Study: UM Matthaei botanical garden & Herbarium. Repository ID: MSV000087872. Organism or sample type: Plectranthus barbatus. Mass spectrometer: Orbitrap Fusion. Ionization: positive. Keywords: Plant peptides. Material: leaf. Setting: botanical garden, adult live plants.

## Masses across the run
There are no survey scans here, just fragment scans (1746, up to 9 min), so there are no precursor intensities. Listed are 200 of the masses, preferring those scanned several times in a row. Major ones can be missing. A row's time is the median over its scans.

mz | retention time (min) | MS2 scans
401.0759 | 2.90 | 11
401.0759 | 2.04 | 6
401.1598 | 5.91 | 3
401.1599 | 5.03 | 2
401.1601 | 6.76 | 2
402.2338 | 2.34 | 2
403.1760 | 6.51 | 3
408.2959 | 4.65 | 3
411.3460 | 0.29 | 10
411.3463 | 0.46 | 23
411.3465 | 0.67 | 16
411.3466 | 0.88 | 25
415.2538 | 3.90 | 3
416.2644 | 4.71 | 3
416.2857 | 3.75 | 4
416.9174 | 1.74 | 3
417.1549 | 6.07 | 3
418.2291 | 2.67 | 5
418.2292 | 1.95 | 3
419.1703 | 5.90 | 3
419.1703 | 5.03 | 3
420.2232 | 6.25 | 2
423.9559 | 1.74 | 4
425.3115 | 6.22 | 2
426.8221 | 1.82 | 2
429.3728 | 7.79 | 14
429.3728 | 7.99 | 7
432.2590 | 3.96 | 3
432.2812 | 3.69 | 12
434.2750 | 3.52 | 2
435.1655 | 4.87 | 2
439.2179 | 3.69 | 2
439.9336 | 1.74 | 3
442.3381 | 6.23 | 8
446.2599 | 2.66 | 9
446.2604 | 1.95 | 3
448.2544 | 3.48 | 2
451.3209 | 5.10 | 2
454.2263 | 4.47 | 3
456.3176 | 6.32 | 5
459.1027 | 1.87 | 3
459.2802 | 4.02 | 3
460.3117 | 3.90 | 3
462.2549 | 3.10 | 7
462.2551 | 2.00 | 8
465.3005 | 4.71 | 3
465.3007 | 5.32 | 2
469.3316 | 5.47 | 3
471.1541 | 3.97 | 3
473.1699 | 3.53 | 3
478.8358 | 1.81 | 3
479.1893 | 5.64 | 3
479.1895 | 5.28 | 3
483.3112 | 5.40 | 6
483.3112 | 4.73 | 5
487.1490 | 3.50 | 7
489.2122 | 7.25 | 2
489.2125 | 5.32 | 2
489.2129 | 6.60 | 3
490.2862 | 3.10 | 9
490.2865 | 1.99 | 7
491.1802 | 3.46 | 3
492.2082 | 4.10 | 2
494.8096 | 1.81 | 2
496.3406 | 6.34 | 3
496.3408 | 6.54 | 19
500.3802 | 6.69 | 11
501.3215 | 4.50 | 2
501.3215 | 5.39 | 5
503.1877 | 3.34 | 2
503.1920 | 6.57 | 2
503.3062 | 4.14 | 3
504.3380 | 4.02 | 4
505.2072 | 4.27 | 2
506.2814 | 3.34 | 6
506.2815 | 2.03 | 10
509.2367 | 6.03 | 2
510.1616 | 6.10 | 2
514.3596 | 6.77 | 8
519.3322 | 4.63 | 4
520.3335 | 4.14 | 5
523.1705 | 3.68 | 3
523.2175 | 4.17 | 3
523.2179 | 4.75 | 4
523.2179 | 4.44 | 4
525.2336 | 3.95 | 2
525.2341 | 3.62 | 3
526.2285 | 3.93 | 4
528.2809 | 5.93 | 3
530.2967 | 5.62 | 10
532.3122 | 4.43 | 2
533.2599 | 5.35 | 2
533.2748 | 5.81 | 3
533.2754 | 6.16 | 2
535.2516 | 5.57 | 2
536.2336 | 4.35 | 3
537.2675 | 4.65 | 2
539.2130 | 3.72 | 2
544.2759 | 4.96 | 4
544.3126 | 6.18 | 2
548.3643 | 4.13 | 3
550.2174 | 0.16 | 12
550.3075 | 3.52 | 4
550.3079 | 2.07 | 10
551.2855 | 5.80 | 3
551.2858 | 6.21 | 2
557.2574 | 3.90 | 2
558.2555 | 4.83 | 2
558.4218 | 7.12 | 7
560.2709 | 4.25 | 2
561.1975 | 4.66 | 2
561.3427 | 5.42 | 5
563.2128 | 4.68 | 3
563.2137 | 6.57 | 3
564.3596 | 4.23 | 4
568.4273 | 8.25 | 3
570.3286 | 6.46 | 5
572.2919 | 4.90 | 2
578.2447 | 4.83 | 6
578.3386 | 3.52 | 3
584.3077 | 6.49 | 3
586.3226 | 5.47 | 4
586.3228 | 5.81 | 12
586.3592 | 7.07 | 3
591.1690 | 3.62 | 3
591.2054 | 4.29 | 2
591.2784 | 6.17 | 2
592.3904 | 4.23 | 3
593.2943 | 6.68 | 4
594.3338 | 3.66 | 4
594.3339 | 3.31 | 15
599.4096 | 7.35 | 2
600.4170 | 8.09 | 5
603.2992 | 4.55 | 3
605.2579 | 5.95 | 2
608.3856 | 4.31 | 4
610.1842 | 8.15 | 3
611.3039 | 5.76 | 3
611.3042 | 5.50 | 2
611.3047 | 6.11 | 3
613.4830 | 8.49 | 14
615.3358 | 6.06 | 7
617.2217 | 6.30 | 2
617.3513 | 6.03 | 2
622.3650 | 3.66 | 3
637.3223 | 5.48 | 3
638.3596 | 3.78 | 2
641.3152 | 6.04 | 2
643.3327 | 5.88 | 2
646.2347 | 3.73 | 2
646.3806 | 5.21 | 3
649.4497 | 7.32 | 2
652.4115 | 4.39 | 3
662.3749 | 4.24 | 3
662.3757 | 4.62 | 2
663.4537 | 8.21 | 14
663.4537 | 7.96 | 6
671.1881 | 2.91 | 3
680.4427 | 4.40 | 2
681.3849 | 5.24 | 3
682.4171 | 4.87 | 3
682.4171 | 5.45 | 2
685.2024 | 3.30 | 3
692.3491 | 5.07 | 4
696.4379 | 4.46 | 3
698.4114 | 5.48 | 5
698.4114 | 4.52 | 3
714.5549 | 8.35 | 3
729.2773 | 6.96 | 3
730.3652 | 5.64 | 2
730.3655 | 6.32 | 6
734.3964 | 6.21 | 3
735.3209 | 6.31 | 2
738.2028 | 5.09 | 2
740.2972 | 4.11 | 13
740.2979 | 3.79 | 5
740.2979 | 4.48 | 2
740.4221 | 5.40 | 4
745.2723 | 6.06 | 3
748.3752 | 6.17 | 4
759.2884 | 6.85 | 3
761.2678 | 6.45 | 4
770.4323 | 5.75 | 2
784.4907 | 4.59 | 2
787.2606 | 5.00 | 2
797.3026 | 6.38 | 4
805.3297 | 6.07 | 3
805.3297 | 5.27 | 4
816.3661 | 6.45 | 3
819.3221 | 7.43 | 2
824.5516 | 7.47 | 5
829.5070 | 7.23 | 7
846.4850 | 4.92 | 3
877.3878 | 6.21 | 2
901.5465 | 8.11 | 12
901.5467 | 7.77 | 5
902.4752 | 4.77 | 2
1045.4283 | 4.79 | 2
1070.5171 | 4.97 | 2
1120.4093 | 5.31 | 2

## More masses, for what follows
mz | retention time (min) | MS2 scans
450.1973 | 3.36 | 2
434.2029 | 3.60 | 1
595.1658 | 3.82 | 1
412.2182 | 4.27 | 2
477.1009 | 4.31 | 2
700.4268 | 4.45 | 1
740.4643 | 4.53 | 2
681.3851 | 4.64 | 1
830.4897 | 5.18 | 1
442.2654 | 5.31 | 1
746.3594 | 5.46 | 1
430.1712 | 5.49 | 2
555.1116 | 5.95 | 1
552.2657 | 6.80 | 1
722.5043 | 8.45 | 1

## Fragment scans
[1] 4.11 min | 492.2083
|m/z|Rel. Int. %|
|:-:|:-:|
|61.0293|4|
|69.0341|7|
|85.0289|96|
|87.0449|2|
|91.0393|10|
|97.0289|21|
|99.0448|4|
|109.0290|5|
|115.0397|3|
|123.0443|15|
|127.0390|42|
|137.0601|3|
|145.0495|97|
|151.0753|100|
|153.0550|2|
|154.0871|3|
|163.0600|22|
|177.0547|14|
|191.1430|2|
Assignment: [M+NH4]+ of C21H30O12; probably C=CCc1ccc(OC2OC(COC3OC(CO)C(O)C(O)C3O)C(O)C(O)C2O)c(O)c1 or a near isomer. Likely class: Organooxygen compounds.
Annotated peaks:
- 69.0341: C4H5O+
- 85.0289: C4H5O2+
- 91.0393: C3H7O3+
- 97.0289: C5H5O2+
- 99.0448: C5H7O2+
- 109.0290: C6H5O2+
- 123.0443: C7H7O2+
- 127.0390: C6H7O3+
- 145.0495: C6H9O4+
- 151.0753: C9H11O2+
- 163.0600: C6H11O5+
- 177.0547: C10H9O3+

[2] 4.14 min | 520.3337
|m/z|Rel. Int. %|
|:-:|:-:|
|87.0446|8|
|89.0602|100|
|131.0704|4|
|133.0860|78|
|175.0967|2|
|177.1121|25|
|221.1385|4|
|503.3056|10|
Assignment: [M+NH4]+ of undecaethylene glycol (C22H46O12); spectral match. OCCOCCOCCOCCOCCOCCOCCOCCOCCOCCOCCO. (Organooxygen compounds).
Annotated peaks:
- 87.0446: C4H7O2+
- 89.0602: C4H9O2+ (*CCOCCO)
- 131.0704: C6H11O3+
- 133.0860: C6H13O3+ (*CCOCCOCCO)
- 175.0967: C8H15O4+
- 177.1121: C8H17O4+ (*CCOCCOCCOCCO)
- 221.1385: C10H21O5+ (*CCOCCOCCOCCOCCO)
- 503.3056: C22H47O12+

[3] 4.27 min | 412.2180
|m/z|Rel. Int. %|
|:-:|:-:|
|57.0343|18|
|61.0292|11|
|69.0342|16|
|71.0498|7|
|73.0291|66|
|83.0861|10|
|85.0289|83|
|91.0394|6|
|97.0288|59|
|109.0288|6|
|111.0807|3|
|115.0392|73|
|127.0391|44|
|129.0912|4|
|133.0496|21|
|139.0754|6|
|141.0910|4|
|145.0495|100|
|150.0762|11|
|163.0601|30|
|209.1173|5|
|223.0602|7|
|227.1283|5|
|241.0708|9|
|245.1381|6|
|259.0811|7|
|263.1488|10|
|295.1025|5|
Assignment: Neutral formula C17H30O10 ([M+NH4]+); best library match 3-Hexenylvicianoside, SMILES CCC=CCCOC1OC(COC2OCC(O)C(O)C2O)C(O)C(O)C1O. No standard was run, so an isomer is possible. Compound class: Lipids and lipid-like molecules > Fatty Acyls.
Annotated peaks:
- 57.0343: C3H5O+
- 61.0292: C2H5O2+
- 69.0342: C4H5O+
- 71.0498: C4H7O+
- 73.0291: C3H5O2+
- 83.0861: C6H11+
- 85.0289: C4H5O2+
- 91.0394: C3H7O3+
- 97.0288: C5H5O2+
- 109.0288: C6H5O2+
- 111.0807: C7H11O+
- 115.0392: C5H7O3+
- 127.0391: C6H7O3+
- 129.0912: C7H13O2+
- 133.0496: C5H9O4+
- 139.0754: C8H11O2+
- 141.0910: C8H13O2+
- 145.0495: C6H9O4+
- 150.0762: C5H12NO4+
- 163.0601: C6H11O5+
- 209.1173: C12H17O3+
- 223.0602: C11H11O5+
- 245.1381: C12H21O5+
- 263.1488: C12H23O6+
- 295.1025: C11H19O9+

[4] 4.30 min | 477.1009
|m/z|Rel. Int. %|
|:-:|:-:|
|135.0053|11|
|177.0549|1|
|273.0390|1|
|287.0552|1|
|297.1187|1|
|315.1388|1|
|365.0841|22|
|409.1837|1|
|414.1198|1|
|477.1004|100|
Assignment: [M+Na]+ of C20H22O12; a weak lead is COc1cc(C(=O)OCC2OC(Oc3coccc3=O)C(O)C(O)C2O)cc(OC)c1O or something close to it. Likely class: Tannins.
Ranked candidates for C20H22O12 [M+Na]+:
- 0.41 COc1cc(C(=O)OCC2OC(Oc3coccc3=O)C(O)C(O)C2O)cc(OC)c1O
- 0.59 other
Annotated peaks:
- 135.0053: C5H4NaO3+
- 177.0549: C10H9O3+
- 365.0841: C15H18NaO9+
- 477.1004: C20H22NaO12+ (precursor)

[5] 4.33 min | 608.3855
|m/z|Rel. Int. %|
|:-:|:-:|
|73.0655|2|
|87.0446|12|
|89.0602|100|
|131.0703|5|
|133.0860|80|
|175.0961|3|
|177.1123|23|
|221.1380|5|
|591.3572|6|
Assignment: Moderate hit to HO-PEG13-OH, C(COCCOCCOCCOCCOCCOCCOCCOCCOCCOCCOCCO)OCCO; C26H54O14 as [M+NH4]+. The formula is firmer than the structure.
Annotated peaks:
- 73.0655: C4H9O+
- 87.0446: C4H7O2+
- 89.0602: C4H9O2+
- 133.0860: C6H13O3+
- 177.1123: C8H17O4+
- 221.1380: C10H21O5+

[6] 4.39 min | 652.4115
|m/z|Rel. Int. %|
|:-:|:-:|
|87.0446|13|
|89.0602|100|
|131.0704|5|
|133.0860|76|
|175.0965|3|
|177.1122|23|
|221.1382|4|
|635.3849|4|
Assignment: Level 3: C28H58O15 | [M+NH4]+ | HO-PEG14-OH or isomer | OCCOCCOCCOCCOCCOCCOCCOCCOCCOCCOCCOCCOCCOCCO.
Annotated peaks:
- 87.0446: C4H7O2+
- 89.0602: C4H9O2+
- 131.0704: C6H11O3+
- 133.0860: C6H13O3+
- 175.0965: C8H15O4+
- 177.1122: C8H17O4+
- 221.1382: C10H21O5+
- 635.3849: C28H59O15+

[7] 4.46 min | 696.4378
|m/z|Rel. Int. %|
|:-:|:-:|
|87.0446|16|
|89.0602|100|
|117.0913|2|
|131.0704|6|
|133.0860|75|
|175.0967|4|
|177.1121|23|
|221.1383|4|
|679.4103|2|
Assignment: [M+NH4]+ of C30H62O16, probably HO-PEG15-OH, OCCOCCOCCOCCOCCOCCOCCOCCOCCOCCOCCOCCOCCOCCOCCO. Likely class: Organooxygen compounds.
Ranked candidates for C30H62O16 [M+NH4]+:
- 0.89 HO-PEG15-OH, OCCOCCOCCOCCOCCOCCOCCOCCOCCOCCOCCOCCOCCOCCOCCO
- 0.11 other
Annotated peaks:
- 87.0446: C4H7O2+
- 89.0602: C4H9O2+ (*CCOCCO)
- 131.0704: C6H11O3+
- 133.0860: C6H13O3+ (*CCOCCOCCO)
- 177.1121: C8H17O4+ (*CCOCCOCCOCCO)

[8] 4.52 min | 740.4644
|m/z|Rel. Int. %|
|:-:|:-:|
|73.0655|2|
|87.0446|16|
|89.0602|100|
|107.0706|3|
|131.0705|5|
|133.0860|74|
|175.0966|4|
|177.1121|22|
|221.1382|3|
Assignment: [M+NH4]+ of C32H66O17, probably HO-PEG16-OH, OCCOCCOCCOCCOCCOCCOCCOCCOCCOCCOCCOCCOCCOCCOCCOCCO. Likely class: Organooxygen compounds.
Ranked candidates for C32H66O17 [M+NH4]+:
- 0.84 HO-PEG16-OH, OCCOCCOCCOCCOCCOCCOCCOCCOCCOCCOCCOCCOCCOCCOCCOCCO
- 0.16 other
Annotated peaks:
- 87.0446: C4H7O2+
- 89.0602: C4H9O2+ (*CCOCCO)
- 131.0705: C6H11O3+
- 133.0860: C6H13O3+ (*CCOCCOCCO)
- 177.1121: C8H17O4+ (*CCOCCOCCOCCO)

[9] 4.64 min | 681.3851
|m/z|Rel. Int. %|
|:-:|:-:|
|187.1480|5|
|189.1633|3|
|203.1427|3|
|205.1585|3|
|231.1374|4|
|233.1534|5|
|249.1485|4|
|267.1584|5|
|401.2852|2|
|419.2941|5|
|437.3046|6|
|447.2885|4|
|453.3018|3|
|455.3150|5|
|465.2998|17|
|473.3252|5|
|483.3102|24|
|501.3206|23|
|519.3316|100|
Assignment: [M+H]+ of C36H56O12; a weak lead is CC1(C)CCC2(C(=O)OC3OC(CO)C(O)C(O)C3O)CCC3(C)C(=CC(=O)C4C5(C)CC(O)C(O)C(C)(CO)C5CCC43C)C2C1O or something close to it.
Ranked candidates for C36H56O12 [M+H]+:
- 0.28 CC1(C)CCC2(C(=O)OC3OC(CO)C(O)C(O)C3O)CCC3(C)C(=CC(=O)C4C5(C)CC(O)C(O)C(C)(CO)C5CCC43C)C2C1O
- 0.04 Suavissimoside R1, CC1CCC2(C(=O)OC3OC(CO)C(O)C(O)C3O)CCC3(C)C(=CCC4C5(C)CC(O)C(O)C(C)(C(=O)O)C5CCC43C)C2C1(C)O
- 0.68 other
Annotated peaks:
- 187.1480: C14H19+
- 233.1534: C15H21O2+
- 249.1485: C15H21O3+
- 267.1584: C15H23O4+
- 437.3046: C29H41O3+
- 455.3150: C29H43O4+
- 473.3252: C29H45O5+
- 483.3102: C30H43O5+
- 501.3206: C30H45O6+
- 519.3316: C30H47O7+

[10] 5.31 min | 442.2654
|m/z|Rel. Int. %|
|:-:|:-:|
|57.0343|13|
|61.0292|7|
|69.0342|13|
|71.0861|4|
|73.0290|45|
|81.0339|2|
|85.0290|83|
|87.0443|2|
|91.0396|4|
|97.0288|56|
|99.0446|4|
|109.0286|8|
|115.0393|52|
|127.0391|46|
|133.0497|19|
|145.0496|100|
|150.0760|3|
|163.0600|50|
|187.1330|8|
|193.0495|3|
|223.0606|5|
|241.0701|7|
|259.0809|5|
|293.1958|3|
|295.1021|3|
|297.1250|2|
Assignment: [M+NH4]+, C19H36O10, CCCCCCCCOC1OC(COC2OCC(O)C(O)C2O)C(O)C(O)C1O, 2-octoxy-6-[[(2S,3R,4S,5R)-3,4,5-trihydroxyoxan-2-yl]oxymethyl]oxane-3,4,5-triol [level 2] No standard was run, so an isomer is possible. Belongs to Lipids and lipid-like molecules / Fatty Acyls.
Annotated peaks:
- 57.0343: C3H5O+
- 61.0292: C2H5O2+
- 69.0342: C4H5O+
- 73.0290: C3H5O2+
- 81.0339: C5H5O+
- 85.0290: C4H5O2+
- 87.0443: C4H7O2+
- 91.0396: C3H7O3+
- 97.0288: C5H5O2+
- 99.0446: C5H7O2+
- 109.0286: C6H5O2+
- 115.0393: C5H7O3+
- 127.0391: C6H7O3+
- 133.0497: C5H9O4+
- 145.0496: C6H9O4+
- 150.0760: C5H12NO4+
- 163.0600: C6H11O5+
- 193.0495: C10H9O4+
- 223.0606: C11H11O5+
- 241.0701: C11H13O6+

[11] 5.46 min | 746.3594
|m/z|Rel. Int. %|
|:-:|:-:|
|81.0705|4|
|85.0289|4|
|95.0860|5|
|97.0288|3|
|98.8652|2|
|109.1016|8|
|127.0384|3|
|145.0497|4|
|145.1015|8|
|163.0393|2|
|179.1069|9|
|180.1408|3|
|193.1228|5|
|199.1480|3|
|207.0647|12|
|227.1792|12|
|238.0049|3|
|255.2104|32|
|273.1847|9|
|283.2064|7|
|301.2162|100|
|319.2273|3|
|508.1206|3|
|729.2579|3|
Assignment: [M+NH4]+ of C35H52O16; a weak lead is C=C1CC23CCC4C(C)(C(=O)OC5OC(COC(=O)CC(=O)O)C(O)C(O)C5O)CCCC4(C)C2CCC1(OC1OC(CO)C(O)C(O)C1O)C3 or something close to it. Likely class: Prenol lipids.
Annotated peaks:
- 95.0860: C7H11+
- 109.1016: C8H13+
- 145.1015: C11H13+
- 179.1069: C11H15O2+
- 193.1228: C12H17O2+
- 207.0647: C11H11O4+
- 227.1792: C17H23+
- 255.2104: C19H27+
- 273.1847: C18H25O2+
- 283.2064: C20H27O+
- 301.2162: C20H29O2+

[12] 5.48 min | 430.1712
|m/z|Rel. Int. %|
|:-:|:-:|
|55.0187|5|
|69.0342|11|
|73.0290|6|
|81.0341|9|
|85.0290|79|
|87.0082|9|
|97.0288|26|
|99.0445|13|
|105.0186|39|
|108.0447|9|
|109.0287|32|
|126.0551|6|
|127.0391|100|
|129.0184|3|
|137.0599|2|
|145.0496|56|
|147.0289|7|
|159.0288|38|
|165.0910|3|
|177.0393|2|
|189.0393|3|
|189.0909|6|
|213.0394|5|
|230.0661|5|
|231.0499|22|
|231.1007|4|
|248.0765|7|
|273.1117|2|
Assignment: [M+NH4]+ of C19H24O10; a weak lead is C=CCc1ccc(OC2OC(COC(=O)CC(=O)O)C(O)C(O)C2O)c(OC)c1 or something close to it.
Ranked candidates for C19H24O10 [M+NH4]+:
- 0.26 C=CCc1ccc(OC2OC(COC(=O)CC(=O)O)C(O)C(O)C2O)c(OC)c1
- 0.74 other
Annotated peaks:
- 55.0187: C3H3O+
- 69.0342: C4H5O+
- 73.0290: C3H5O2+
- 81.0341: C5H5O+
- 85.0290: C4H5O2+
- 87.0082: C3H3O3+
- 97.0288: C5H5O2+
- 99.0445: C5H7O2+
- 105.0186: C3H5O4+
- 109.0287: C6H5O2+
- 127.0391: C6H7O3+
- 145.0496: C6H9O4+
- 147.0289: C5H7O5+
- 159.0288: C6H7O5+
- 189.0909: C12H13O2+
- 213.0394: C9H9O6+
- 230.0661: C9H12NO6+
- 231.0499: C9H11O7+
- 248.0765: C9H14NO7+

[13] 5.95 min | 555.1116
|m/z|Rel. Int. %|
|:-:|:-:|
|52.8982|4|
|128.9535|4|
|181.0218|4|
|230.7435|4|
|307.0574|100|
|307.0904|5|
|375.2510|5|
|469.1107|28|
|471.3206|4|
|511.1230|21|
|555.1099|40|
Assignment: [M+Na]+ of C25H24O13; a weak lead is Biochanin A 7-(6-malonylglucoside), COc1ccc(-c2coc3cc(OC4OC(COC(=O)CC(=O)O)C(O)C(O)C4O)cc(O)c3c2=O)cc1 or something close to it.
Ranked candidates for C25H24O13 [M+Na]+:
- 0.09 Biochanin A 7-(6-malonylglucoside), COc1ccc(-c2coc3cc(OC4OC(COC(=O)CC(=O)O)C(O)C(O)C4O)cc(O)c3c2=O)cc1
- 0.07 COc1ccc(-c2cc(=O)c3c(O)cc(OC4OC(COC(=O)CC(=O)O)C(O)C(O)C4O)cc3o2)cc1
- 0.84 other
Annotated peaks:
- 307.0574: C16H12NaO5+
- 469.1107: C22H22NaO10+
- 511.1230: C24H24NaO11+
- 555.1099: C25H24NaO13+ (precursor)

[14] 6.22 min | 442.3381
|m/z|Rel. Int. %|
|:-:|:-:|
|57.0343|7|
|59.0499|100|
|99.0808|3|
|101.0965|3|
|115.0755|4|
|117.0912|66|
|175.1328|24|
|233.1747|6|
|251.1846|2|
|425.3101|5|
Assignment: [M+NH4]+ of C21H44O8, probably PPG (7), CC(O)COC(C)COC(C)COC(C)COC(C)COC(C)COC(C)CO. Likely class: Organooxygen compounds.
Ranked candidates for C21H44O8 [M+NH4]+:
- 0.86 PPG (7), CC(O)COC(C)COC(C)COC(C)COC(C)COC(C)COC(C)CO
- 0.03 CC(O)COCC(C)OCC(C)OCC(C)OCC(C)OCC(C)OCC(C)O
- 0.11 other
Annotated peaks:
- 57.0343: C3H5O+
- 59.0499: C3H7O+
- 115.0755: C6H11O2+
- 117.0912: C6H13O2+
- 175.1328: C9H19O3+
- 233.1747: C12H25O4+
- 425.3101: C21H45O8+

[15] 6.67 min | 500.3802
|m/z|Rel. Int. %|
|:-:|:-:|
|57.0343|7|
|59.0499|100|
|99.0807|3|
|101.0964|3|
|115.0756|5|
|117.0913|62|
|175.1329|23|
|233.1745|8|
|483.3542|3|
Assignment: [M+NH4]+ of C24H50O9, probably PPG (8), CC(O)COC(C)COC(C)COC(C)COC(C)COC(C)COC(C)COC(C)CO. Likely class: Organooxygen compounds.
Ranked candidates for C24H50O9 [M+NH4]+:
- 0.72 PPG (8), CC(O)COC(C)COC(C)COC(C)COC(C)COC(C)COC(C)COC(C)CO
- 0.06 CC(O)COC(C)COC(C)COC(C)COCC(C)OCC(C)OCC(C)OCC(C)O
- 0.22 other
Annotated peaks:
- 57.0343: C3H5O+
- 59.0499: C3H7O+
- 115.0756: C6H11O2+
- 117.0913: C6H13O2+
- 175.1329: C9H19O3+
- 233.1745: C12H25O4+

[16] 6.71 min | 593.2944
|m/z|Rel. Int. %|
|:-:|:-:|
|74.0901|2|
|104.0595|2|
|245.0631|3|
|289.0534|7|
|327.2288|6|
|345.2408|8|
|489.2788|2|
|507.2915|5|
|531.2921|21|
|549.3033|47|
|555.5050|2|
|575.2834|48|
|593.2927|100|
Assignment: [M+Na]+ of C29H46O11; probably C=C1C(OC2OC(CO)C(O)C(O)C2O)CC2C(C)(C)C(O)CCC2(C)C1CCC(C)=CCOC(=O)CC(=O)O or a near isomer. Likely class: Prenol lipids.
Ranked candidates for C29H46O11 [M+Na]+:
- 0.29 C=C1C(OC2OC(CO)C(O)C(O)C2O)CC2C(C)(C)C(O)CCC2(C)C1CCC(C)=CCOC(=O)CC(=O)O
- 0.11 C=C1C(OC2OC(COC(=O)CC(=O)O)C(O)C(O)C2O)CC2C(C)(C)C(O)CCC2(C)C1CCC(C)=CCO
- 0.60 other
Annotated peaks:
- 245.0631: C8H14NaO7+
- 289.0534: C9H14NaO9+
- 327.2288: C20H32NaO2+
- 345.2408: C20H34NaO3+
- 507.2915: C26H44NaO8+
- 531.2921: C28H44NaO8+
- 549.3033: C28H46NaO9+
- 575.2834: C29H44NaO10+
- 593.2927: C29H46NaO11+ (precursor)

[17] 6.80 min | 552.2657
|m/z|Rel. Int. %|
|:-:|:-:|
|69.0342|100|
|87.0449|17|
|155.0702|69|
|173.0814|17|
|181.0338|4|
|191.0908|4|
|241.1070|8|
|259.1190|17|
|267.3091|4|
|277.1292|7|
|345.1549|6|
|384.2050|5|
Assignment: [M+NH4]+ of C24H38O13, probably CC(O)CC(=O)OC(C)CC(=O)OC(C)CC(=O)OC(C)CC(=O)OC(C)CC(=O)OC(C)CC(=O)O. Likely class: Carboxylic acids and derivatives.
Ranked candidates for C24H38O13 [M+NH4]+:
- 0.79 CC(O)CC(=O)OC(C)CC(=O)OC(C)CC(=O)OC(C)CC(=O)OC(C)CC(=O)OC(C)CC(=O)O
- 0.21 other
Annotated peaks:
- 69.0342: C4H5O+
- 87.0449: C4H7O2+
- 155.0702: C8H11O3+
- 173.0814: C8H13O4+
- 181.0338: C5H9O7+
- 241.1070: C12H17O5+
- 277.1292: C12H21O7+
- 345.1549: C16H25O8+

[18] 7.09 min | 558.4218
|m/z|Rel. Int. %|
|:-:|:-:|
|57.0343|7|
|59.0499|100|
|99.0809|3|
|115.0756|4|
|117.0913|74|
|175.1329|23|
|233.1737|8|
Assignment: Best structure, with high confidence: PPG (9), CC(O)COC(C)COC(C)COC(C)COC(C)COC(C)COC(C)COC(C)COC(C)CO (C27H56O10, [M+NH4]+). Likely class: Organooxygen compounds.
Ranked candidates for C27H56O10 [M+NH4]+:
- 0.97 PPG (9), CC(O)COC(C)COC(C)COC(C)COC(C)COC(C)COC(C)COC(C)COC(C)CO
- 0.03 other
Annotated peaks:
- 57.0343: C3H5O+
- 59.0499: C3H7O+
- 115.0756: C6H11O2+
- 117.0913: C6H13O2+
- 175.1329: C9H19O3+

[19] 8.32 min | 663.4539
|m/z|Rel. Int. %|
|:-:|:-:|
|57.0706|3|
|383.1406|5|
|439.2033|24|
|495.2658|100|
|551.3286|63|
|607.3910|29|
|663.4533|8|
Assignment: Level 2: Tris(2,4-di-tert-butylphenyl)phosphate | C42H63O4P | [M+H]+ | CC(C)(C)c1ccc(OP(=O)(Oc2ccc(C(C)(C)C)cc2C(C)(C)C)Oc2ccc(C(C)(C)C)cc2C(C)(C)C)c(C(C)(C)C)c1. Class: Organic phosphoric acids and derivatives.
Annotated peaks:
- 383.1406: C22H24O4P+
- 439.2033: C26H32O4P+
- 495.2658: C30H40O4P+
- 551.3286: C34H48O4P+
- 607.3910: C38H56O4P+
- 663.4533: C42H64O4P+ (precursor)

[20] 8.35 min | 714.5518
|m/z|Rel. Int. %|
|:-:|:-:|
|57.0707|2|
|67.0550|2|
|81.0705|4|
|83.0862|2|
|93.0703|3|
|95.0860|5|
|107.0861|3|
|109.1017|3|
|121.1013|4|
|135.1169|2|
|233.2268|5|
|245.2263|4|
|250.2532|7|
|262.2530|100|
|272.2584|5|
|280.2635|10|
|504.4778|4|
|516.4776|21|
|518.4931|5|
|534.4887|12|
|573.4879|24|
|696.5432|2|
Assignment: Tentatively the lipid HexCer 34:2;O3 (C40H75NO9, [M+H]+).
Annotated peaks:
- 81.0705: C6H9+
- 95.0860: C7H11+
- 121.1013: C9H13+
- 233.2268: C17H29+
- 245.2263: C18H29+
- 250.2532: C17H32N+
- 262.2530: C18H32N+
- 272.2584: C16H34NO2+
- 280.2635: C18H34NO+
- 504.4778: C33H62NO2+
- 516.4776: C34H62NO2+
- 518.4931: C34H64NO2+
- 534.4887: C34H64NO3+
- 573.4879: C37H65O4+

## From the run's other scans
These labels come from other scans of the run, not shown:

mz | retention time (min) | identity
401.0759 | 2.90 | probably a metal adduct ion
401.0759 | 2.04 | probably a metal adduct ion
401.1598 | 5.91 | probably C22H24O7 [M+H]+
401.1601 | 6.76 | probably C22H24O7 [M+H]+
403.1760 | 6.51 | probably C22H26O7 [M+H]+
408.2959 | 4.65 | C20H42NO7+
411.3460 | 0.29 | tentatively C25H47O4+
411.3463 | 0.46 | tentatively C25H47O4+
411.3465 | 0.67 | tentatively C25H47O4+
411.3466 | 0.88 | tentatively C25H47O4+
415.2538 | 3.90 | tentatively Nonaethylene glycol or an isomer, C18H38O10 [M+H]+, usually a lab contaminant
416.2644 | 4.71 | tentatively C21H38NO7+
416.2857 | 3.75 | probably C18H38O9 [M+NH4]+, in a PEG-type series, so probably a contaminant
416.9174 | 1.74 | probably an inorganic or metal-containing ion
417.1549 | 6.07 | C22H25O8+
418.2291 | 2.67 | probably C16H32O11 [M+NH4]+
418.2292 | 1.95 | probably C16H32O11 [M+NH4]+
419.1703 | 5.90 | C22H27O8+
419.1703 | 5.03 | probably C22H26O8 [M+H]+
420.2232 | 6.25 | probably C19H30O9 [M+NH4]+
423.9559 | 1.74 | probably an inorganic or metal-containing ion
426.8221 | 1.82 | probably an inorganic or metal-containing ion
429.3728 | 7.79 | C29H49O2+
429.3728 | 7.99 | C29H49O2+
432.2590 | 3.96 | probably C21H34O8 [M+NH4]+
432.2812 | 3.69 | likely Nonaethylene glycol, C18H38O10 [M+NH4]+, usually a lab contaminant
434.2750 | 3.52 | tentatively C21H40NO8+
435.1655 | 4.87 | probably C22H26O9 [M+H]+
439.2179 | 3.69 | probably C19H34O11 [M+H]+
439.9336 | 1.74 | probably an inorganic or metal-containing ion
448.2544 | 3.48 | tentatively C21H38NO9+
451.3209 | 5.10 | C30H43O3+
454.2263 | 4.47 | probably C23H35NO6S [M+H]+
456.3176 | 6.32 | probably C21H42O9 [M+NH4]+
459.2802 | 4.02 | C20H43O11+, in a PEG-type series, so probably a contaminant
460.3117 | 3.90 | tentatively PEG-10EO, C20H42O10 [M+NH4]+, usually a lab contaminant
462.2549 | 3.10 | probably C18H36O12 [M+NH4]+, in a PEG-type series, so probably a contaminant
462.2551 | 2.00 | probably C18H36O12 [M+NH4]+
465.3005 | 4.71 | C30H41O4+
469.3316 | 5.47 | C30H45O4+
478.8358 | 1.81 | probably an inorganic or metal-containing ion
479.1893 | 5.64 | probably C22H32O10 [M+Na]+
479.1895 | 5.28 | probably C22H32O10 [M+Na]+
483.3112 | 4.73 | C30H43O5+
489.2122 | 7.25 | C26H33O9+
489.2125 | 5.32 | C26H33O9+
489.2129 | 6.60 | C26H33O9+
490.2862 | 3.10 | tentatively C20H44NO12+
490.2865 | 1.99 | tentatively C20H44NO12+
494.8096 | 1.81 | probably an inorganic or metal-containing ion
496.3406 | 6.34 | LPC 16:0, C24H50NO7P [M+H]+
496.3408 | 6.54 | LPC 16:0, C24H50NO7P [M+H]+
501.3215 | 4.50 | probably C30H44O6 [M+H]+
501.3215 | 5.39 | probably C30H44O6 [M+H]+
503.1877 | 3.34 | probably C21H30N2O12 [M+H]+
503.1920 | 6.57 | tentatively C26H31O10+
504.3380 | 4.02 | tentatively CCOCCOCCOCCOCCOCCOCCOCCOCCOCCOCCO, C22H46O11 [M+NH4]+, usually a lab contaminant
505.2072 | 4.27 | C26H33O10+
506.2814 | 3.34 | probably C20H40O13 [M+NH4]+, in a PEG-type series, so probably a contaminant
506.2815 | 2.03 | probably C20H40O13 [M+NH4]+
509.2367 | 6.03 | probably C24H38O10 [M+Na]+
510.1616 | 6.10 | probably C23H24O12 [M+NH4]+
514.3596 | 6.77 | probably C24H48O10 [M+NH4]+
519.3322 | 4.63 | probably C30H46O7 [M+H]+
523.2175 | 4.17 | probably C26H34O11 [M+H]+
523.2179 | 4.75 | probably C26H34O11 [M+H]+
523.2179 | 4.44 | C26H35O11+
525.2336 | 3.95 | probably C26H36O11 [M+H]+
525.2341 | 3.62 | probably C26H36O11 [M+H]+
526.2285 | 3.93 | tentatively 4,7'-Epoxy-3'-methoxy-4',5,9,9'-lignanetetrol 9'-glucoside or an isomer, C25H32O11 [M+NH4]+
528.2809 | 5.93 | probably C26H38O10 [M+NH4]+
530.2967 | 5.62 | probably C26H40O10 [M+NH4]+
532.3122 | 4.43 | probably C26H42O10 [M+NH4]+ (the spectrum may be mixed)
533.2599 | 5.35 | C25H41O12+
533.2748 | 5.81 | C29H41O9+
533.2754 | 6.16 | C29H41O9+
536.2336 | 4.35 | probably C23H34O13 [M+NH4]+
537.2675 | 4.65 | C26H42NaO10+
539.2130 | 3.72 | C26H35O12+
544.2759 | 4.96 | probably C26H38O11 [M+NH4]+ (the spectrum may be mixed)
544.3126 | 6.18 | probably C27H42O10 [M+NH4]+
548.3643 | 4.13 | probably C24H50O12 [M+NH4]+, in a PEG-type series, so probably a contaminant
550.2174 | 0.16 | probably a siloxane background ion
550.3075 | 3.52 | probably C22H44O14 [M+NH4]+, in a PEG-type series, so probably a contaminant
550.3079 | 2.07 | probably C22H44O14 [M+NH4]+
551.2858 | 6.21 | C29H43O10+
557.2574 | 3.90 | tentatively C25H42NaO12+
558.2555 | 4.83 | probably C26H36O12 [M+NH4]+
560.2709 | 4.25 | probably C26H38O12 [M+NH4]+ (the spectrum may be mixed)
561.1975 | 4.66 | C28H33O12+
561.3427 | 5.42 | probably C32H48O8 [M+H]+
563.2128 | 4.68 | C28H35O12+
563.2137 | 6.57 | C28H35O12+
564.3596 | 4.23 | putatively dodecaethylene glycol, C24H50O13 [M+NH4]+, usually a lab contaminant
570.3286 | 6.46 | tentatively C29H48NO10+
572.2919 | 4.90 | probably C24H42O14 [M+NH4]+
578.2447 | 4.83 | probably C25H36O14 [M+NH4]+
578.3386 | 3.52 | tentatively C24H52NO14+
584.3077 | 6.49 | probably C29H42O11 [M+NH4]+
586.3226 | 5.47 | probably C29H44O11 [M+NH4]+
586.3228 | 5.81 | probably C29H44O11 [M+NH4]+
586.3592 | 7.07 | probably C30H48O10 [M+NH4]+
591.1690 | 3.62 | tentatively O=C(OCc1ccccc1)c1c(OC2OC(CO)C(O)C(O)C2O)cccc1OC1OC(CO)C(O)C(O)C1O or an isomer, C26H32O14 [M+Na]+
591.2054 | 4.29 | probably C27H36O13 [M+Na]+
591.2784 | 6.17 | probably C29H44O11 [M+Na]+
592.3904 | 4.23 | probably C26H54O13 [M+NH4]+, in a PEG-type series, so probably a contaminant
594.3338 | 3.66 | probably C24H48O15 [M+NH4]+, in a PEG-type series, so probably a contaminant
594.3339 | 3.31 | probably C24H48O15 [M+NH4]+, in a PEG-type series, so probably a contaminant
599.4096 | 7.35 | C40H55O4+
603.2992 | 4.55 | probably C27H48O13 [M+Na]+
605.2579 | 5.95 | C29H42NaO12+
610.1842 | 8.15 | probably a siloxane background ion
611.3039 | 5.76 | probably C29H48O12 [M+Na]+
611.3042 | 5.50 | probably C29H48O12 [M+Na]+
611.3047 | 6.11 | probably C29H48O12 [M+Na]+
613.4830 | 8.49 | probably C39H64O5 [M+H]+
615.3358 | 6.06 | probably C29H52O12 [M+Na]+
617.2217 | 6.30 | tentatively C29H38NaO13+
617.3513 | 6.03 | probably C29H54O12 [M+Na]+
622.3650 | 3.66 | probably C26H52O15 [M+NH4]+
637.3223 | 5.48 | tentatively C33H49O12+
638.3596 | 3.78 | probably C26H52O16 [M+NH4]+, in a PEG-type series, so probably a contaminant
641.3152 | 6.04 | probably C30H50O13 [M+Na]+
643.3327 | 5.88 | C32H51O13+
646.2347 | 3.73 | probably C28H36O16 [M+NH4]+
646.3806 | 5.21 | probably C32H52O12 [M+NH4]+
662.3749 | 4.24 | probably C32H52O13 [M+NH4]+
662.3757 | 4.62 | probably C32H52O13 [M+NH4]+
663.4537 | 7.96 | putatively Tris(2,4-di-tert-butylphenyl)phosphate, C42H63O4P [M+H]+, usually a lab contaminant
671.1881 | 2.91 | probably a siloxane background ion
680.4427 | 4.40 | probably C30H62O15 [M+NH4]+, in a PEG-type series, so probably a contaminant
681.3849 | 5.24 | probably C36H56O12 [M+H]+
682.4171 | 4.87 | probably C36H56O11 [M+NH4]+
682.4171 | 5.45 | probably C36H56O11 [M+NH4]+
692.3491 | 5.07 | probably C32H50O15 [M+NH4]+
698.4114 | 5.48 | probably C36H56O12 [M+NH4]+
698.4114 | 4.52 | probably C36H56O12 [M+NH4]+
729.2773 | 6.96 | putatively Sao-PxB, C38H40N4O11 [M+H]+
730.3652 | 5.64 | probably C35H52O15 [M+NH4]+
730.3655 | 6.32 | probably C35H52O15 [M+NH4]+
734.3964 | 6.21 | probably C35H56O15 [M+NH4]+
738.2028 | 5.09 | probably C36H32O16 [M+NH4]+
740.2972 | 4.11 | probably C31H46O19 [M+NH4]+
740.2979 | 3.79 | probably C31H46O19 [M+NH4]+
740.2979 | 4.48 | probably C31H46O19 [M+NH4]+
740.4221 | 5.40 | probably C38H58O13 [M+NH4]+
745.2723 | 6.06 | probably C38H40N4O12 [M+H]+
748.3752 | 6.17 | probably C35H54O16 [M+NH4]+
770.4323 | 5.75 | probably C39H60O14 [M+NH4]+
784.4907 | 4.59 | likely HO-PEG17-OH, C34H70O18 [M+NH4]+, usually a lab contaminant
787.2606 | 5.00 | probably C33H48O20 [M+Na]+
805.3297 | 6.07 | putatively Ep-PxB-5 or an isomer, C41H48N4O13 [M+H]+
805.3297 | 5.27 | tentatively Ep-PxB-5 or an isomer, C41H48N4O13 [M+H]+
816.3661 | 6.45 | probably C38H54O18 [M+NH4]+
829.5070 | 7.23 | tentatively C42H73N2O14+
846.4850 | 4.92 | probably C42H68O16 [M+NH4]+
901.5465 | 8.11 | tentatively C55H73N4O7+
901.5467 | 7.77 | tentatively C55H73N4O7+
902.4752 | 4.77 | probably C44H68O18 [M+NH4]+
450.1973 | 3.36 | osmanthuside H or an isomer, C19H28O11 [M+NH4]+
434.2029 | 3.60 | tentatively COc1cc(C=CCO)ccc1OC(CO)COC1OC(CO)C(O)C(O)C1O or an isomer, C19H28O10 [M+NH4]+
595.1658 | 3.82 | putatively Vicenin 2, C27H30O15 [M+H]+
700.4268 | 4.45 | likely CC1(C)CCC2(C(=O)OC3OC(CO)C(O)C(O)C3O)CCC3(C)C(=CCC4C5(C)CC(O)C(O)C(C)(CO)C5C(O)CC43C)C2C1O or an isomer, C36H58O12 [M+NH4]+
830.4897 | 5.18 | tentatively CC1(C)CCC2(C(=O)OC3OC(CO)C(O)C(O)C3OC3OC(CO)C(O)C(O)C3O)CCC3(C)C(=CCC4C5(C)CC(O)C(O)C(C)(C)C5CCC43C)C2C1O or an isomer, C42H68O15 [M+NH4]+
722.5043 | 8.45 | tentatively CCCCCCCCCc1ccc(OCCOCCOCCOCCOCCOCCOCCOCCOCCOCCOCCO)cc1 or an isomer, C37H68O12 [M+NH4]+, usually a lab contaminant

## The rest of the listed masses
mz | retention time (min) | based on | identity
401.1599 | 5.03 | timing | probably [M+H-H2O]+ of the molecule that gives 419.1703 (C22H26O8)
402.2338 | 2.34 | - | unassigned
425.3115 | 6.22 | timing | probably [M+H]+ of the molecule that gives 442.3381 (likely PPG (7)), usually a lab contaminant
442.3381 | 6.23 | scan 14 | likely PPG (7), C21H44O8 [M+NH4]+, usually a lab contaminant
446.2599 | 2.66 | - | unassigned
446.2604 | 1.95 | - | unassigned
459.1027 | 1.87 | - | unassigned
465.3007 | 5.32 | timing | probably [M+H-2H2O]+ of the molecule that gives 501.3215 (C30H44O6)
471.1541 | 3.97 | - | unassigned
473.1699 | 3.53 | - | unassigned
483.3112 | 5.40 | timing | probably [M+H-H2O]+ of the molecule that gives 501.3215 (C30H44O6)
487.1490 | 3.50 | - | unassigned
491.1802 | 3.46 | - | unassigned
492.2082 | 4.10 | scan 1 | likely C=CCc1ccc(OC2OC(COC3OC(CO)C(O)C(O)C3O)C(O)C(O)C2O)c(O)c1 or an isomer, C21H30O12 [M+NH4]+
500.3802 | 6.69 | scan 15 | likely PPG (8), C24H50O9 [M+NH4]+, usually a lab contaminant
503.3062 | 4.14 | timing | probably [M+H]+ of the molecule that gives 520.3335 (putatively undecaethylene glycol), usually a lab contaminant
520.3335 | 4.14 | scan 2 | putatively undecaethylene glycol, C22H46O12 [M+NH4]+, usually a lab contaminant
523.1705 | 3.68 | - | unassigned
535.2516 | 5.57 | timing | probably [M+Na]+ of the molecule that gives 530.2967 (C26H40O10)
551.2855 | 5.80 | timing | probably [M+H-H2O]+ of the molecule that gives 586.3228 (C29H44O11)
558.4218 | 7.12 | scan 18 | PPG (9), C27H56O10 [M+NH4]+, usually a lab contaminant
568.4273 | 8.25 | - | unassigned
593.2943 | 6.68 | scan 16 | likely C=C1C(OC2OC(CO)C(O)C(O)C2O)CC2C(C)(C)C(O)CCC2(C)C1CCC(C)=CCOC(=O)CC(=O)O or an isomer, C29H46O11 [M+Na]+
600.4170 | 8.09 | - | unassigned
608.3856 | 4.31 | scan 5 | tentatively HO-PEG13-OH or an isomer, C26H54O14 [M+NH4]+, usually a lab contaminant
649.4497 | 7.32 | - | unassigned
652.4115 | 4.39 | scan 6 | tentatively HO-PEG14-OH or an isomer, C28H58O15 [M+NH4]+, usually a lab contaminant
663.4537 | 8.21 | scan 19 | putatively Tris(2,4-di-tert-butylphenyl)phosphate, C42H63O4P [M+H]+, usually a lab contaminant
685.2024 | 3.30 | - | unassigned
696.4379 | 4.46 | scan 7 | likely HO-PEG15-OH, C30H62O16 [M+NH4]+, usually a lab contaminant
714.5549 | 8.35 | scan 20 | tentatively HexCer 34:2;O3, C40H75NO9 [M+H]+
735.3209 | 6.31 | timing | probably [M+Na]+ of the molecule that gives 730.3655 (C35H52O15)
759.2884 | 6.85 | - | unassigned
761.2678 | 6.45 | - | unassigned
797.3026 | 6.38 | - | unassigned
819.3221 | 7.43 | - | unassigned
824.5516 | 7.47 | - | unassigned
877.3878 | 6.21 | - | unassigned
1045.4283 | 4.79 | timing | probably [2M+H]+ of the molecule that gives 523.2179 (C26H34O11)
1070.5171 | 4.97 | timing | probably [2M+NH4]+ of the molecule that gives 544.2759 (C26H38O11)
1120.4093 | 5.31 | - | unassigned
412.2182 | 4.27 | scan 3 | putatively 3-Hexenylvicianoside or an isomer, C17H30O10 [M+NH4]+
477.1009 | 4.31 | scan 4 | tentatively COc1cc(C(=O)OCC2OC(Oc3coccc3=O)C(O)C(O)C2O)cc(OC)c1O or an isomer, C20H22O12 [M+Na]+
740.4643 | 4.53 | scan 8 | likely HO-PEG16-OH, C32H66O17 [M+NH4]+, usually a lab contaminant
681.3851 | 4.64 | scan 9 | tentatively CC1(C)CCC2(C(=O)OC3OC(CO)C(O)C(O)C3O)CCC3(C)C(=CC(=O)C4C5(C)CC(O)C(O)C(C)(CO)C5CCC43C)C2C1O or an isomer, C36H56O12 [M+H]+
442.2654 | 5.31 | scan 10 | putatively 2-octoxy-6-[[(2S,3R,4S,5R)-3,4,5-trihydroxyoxan-2-yl]oxymethyl]oxane-3,4,5-triol or an isomer, C19H36O10 [M+NH4]+
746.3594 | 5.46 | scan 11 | tentatively C=C1CC23CCC4C(C)(C(=O)OC5OC(COC(=O)CC(=O)O)C(O)C(O)C5O)CCCC4(C)C2CCC1(OC1OC(CO)C(O)C(O)C1O)C3 or an isomer, C35H52O16 [M+NH4]+
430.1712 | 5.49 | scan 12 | tentatively C=CCc1ccc(OC2OC(COC(=O)CC(=O)O)C(O)C(O)C2O)c(OC)c1 or an isomer, C19H24O10 [M+NH4]+
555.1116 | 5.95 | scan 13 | tentatively Biochanin A 7-(6-malonylglucoside) or an isomer, C25H24O13 [M+Na]+
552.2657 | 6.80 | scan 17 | likely CC(O)CC(=O)OC(C)CC(=O)OC(C)CC(=O)OC(C)CC(=O)OC(C)CC(=O)OC(C)CC(=O)O, C24H38O13 [M+NH4]+, usually a lab contaminant

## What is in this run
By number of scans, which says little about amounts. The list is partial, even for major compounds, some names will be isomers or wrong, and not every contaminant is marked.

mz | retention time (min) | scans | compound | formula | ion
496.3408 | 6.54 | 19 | LPC 16:0 | C24H50NO7P | [M+H]+
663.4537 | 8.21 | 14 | putatively Tris(2,4-di-tert-butylphenyl)phosphate, usually a lab contaminant | C42H63O4P | [M+H]+
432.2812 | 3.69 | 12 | likely Nonaethylene glycol, usually a lab contaminant | C18H38O10 | [M+NH4]+
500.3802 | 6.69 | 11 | likely PPG (8), usually a lab contaminant | C24H50O9 | [M+NH4]+
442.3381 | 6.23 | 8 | likely PPG (7), usually a lab contaminant | C21H44O8 | [M+NH4]+
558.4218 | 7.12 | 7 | PPG (9), usually a lab contaminant | C27H56O10 | [M+NH4]+
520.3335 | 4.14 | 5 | putatively undecaethylene glycol, usually a lab contaminant | C22H46O12 | [M+NH4]+
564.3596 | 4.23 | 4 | putatively dodecaethylene glycol, usually a lab contaminant | C24H50O13 | [M+NH4]+
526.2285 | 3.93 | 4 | tentatively 4,7'-Epoxy-3'-methoxy-4',5,9,9'-lignanetetrol 9'-glucoside or an isomer | C25H32O11 | [M+NH4]+
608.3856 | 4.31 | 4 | tentatively HO-PEG13-OH or an isomer, usually a lab contaminant | C26H54O14 | [M+NH4]+
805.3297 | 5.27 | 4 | tentatively Ep-PxB-5 or an isomer | C41H48N4O13 | [M+H]+
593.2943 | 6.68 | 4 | likely C=C1C(OC2OC(CO)C(O)C(O)C2O)CC2C(C)(C)C(O)CCC2(C)C1CCC(C)=CCOC(=O)CC(=O)O or an isomer | C29H46O11 | [M+Na]+
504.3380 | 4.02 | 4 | tentatively CCOCCOCCOCCOCCOCCOCCOCCOCCOCCOCCO, usually a lab contaminant | C22H46O11 | [M+NH4]+
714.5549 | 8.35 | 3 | tentatively HexCer 34:2;O3 | C40H75NO9 | [M+H]+
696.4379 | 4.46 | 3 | likely HO-PEG15-OH, usually a lab contaminant | C30H62O16 | [M+NH4]+
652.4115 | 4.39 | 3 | tentatively HO-PEG14-OH or an isomer, usually a lab contaminant | C28H58O15 | [M+NH4]+
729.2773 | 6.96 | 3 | putatively Sao-PxB | C38H40N4O11 | [M+H]+
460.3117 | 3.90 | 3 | tentatively PEG-10EO, usually a lab contaminant | C20H42O10 | [M+NH4]+
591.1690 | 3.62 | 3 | tentatively O=C(OCc1ccccc1)c1c(OC2OC(CO)C(O)C(O)C2O)cccc1OC1OC(CO)C(O)C(O)C1O or an isomer | C26H32O14 | [M+Na]+
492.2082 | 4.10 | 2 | likely C=CCc1ccc(OC2OC(COC3OC(CO)C(O)C(O)C3O)C(O)C(O)C2O)c(O)c1 or an isomer | C21H30O12 | [M+NH4]+
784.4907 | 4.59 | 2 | likely HO-PEG17-OH, usually a lab contaminant | C34H70O18 | [M+NH4]+
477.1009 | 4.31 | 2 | tentatively COc1cc(C(=O)OCC2OC(Oc3coccc3=O)C(O)C(O)C2O)cc(OC)c1O or an isomer | C20H22O12 | [M+Na]+
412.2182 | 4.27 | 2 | putatively 3-Hexenylvicianoside or an isomer | C17H30O10 | [M+NH4]+
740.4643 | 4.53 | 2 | likely HO-PEG16-OH, usually a lab contaminant | C32H66O17 | [M+NH4]+
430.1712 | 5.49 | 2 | tentatively C=CCc1ccc(OC2OC(COC(=O)CC(=O)O)C(O)C(O)C2O)c(OC)c1 or an isomer | C19H24O10 | [M+NH4]+
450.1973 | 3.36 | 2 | osmanthuside H or an isomer | C19H28O11 | [M+NH4]+
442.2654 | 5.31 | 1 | putatively 2-octoxy-6-[[(2S,3R,4S,5R)-3,4,5-trihydroxyoxan-2-yl]oxymethyl]oxane-3,4,5-triol or an isomer | C19H36O10 | [M+NH4]+
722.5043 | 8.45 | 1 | tentatively CCCCCCCCCc1ccc(OCCOCCOCCOCCOCCOCCOCCOCCOCCOCCOCCO)cc1 or an isomer, usually a lab contaminant | C37H68O12 | [M+NH4]+
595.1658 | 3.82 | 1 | putatively Vicenin 2 | C27H30O15 | [M+H]+
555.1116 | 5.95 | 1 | tentatively Biochanin A 7-(6-malonylglucoside) or an isomer | C25H24O13 | [M+Na]+
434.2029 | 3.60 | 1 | tentatively COc1cc(C=CCO)ccc1OC(CO)COC1OC(CO)C(O)C(O)C1O or an isomer | C19H28O10 | [M+NH4]+
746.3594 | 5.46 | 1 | tentatively C=C1CC23CCC4C(C)(C(=O)OC5OC(COC(=O)CC(=O)O)C(O)C(O)C5O)CCCC4(C)C2CCC1(OC1OC(CO)C(O)C(O)C1O)C3 or an isomer | C35H52O16 | [M+NH4]+
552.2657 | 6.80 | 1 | likely CC(O)CC(=O)OC(C)CC(=O)OC(C)CC(=O)OC(C)CC(=O)OC(C)CC(=O)OC(C)CC(=O)O, usually a lab contaminant | C24H38O13 | [M+NH4]+
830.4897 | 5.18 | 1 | tentatively CC1(C)CCC2(C(=O)OC3OC(CO)C(O)C(O)C3OC3OC(CO)C(O)C(O)C3O)CCC3(C)C(=CCC4C5(C)CC(O)C(O)C(C)(C)C5CCC43C)C2C1O or an isomer | C42H68O15 | [M+NH4]+
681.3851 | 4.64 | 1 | tentatively CC1(C)CCC2(C(=O)OC3OC(CO)C(O)C(O)C3O)CCC3(C)C(=CC(=O)C4C5(C)CC(O)C(O)C(C)(CO)C5CCC43C)C2C1O or an isomer | C36H56O12 | [M+H]+
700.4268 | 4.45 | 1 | likely CC1(C)CCC2(C(=O)OC3OC(CO)C(O)C(O)C3O)CCC3(C)C(=CCC4C5(C)CC(O)C(O)C(C)(CO)C5C(O)CC43C)C2C1O or an isomer | C36H58O12 | [M+NH4]+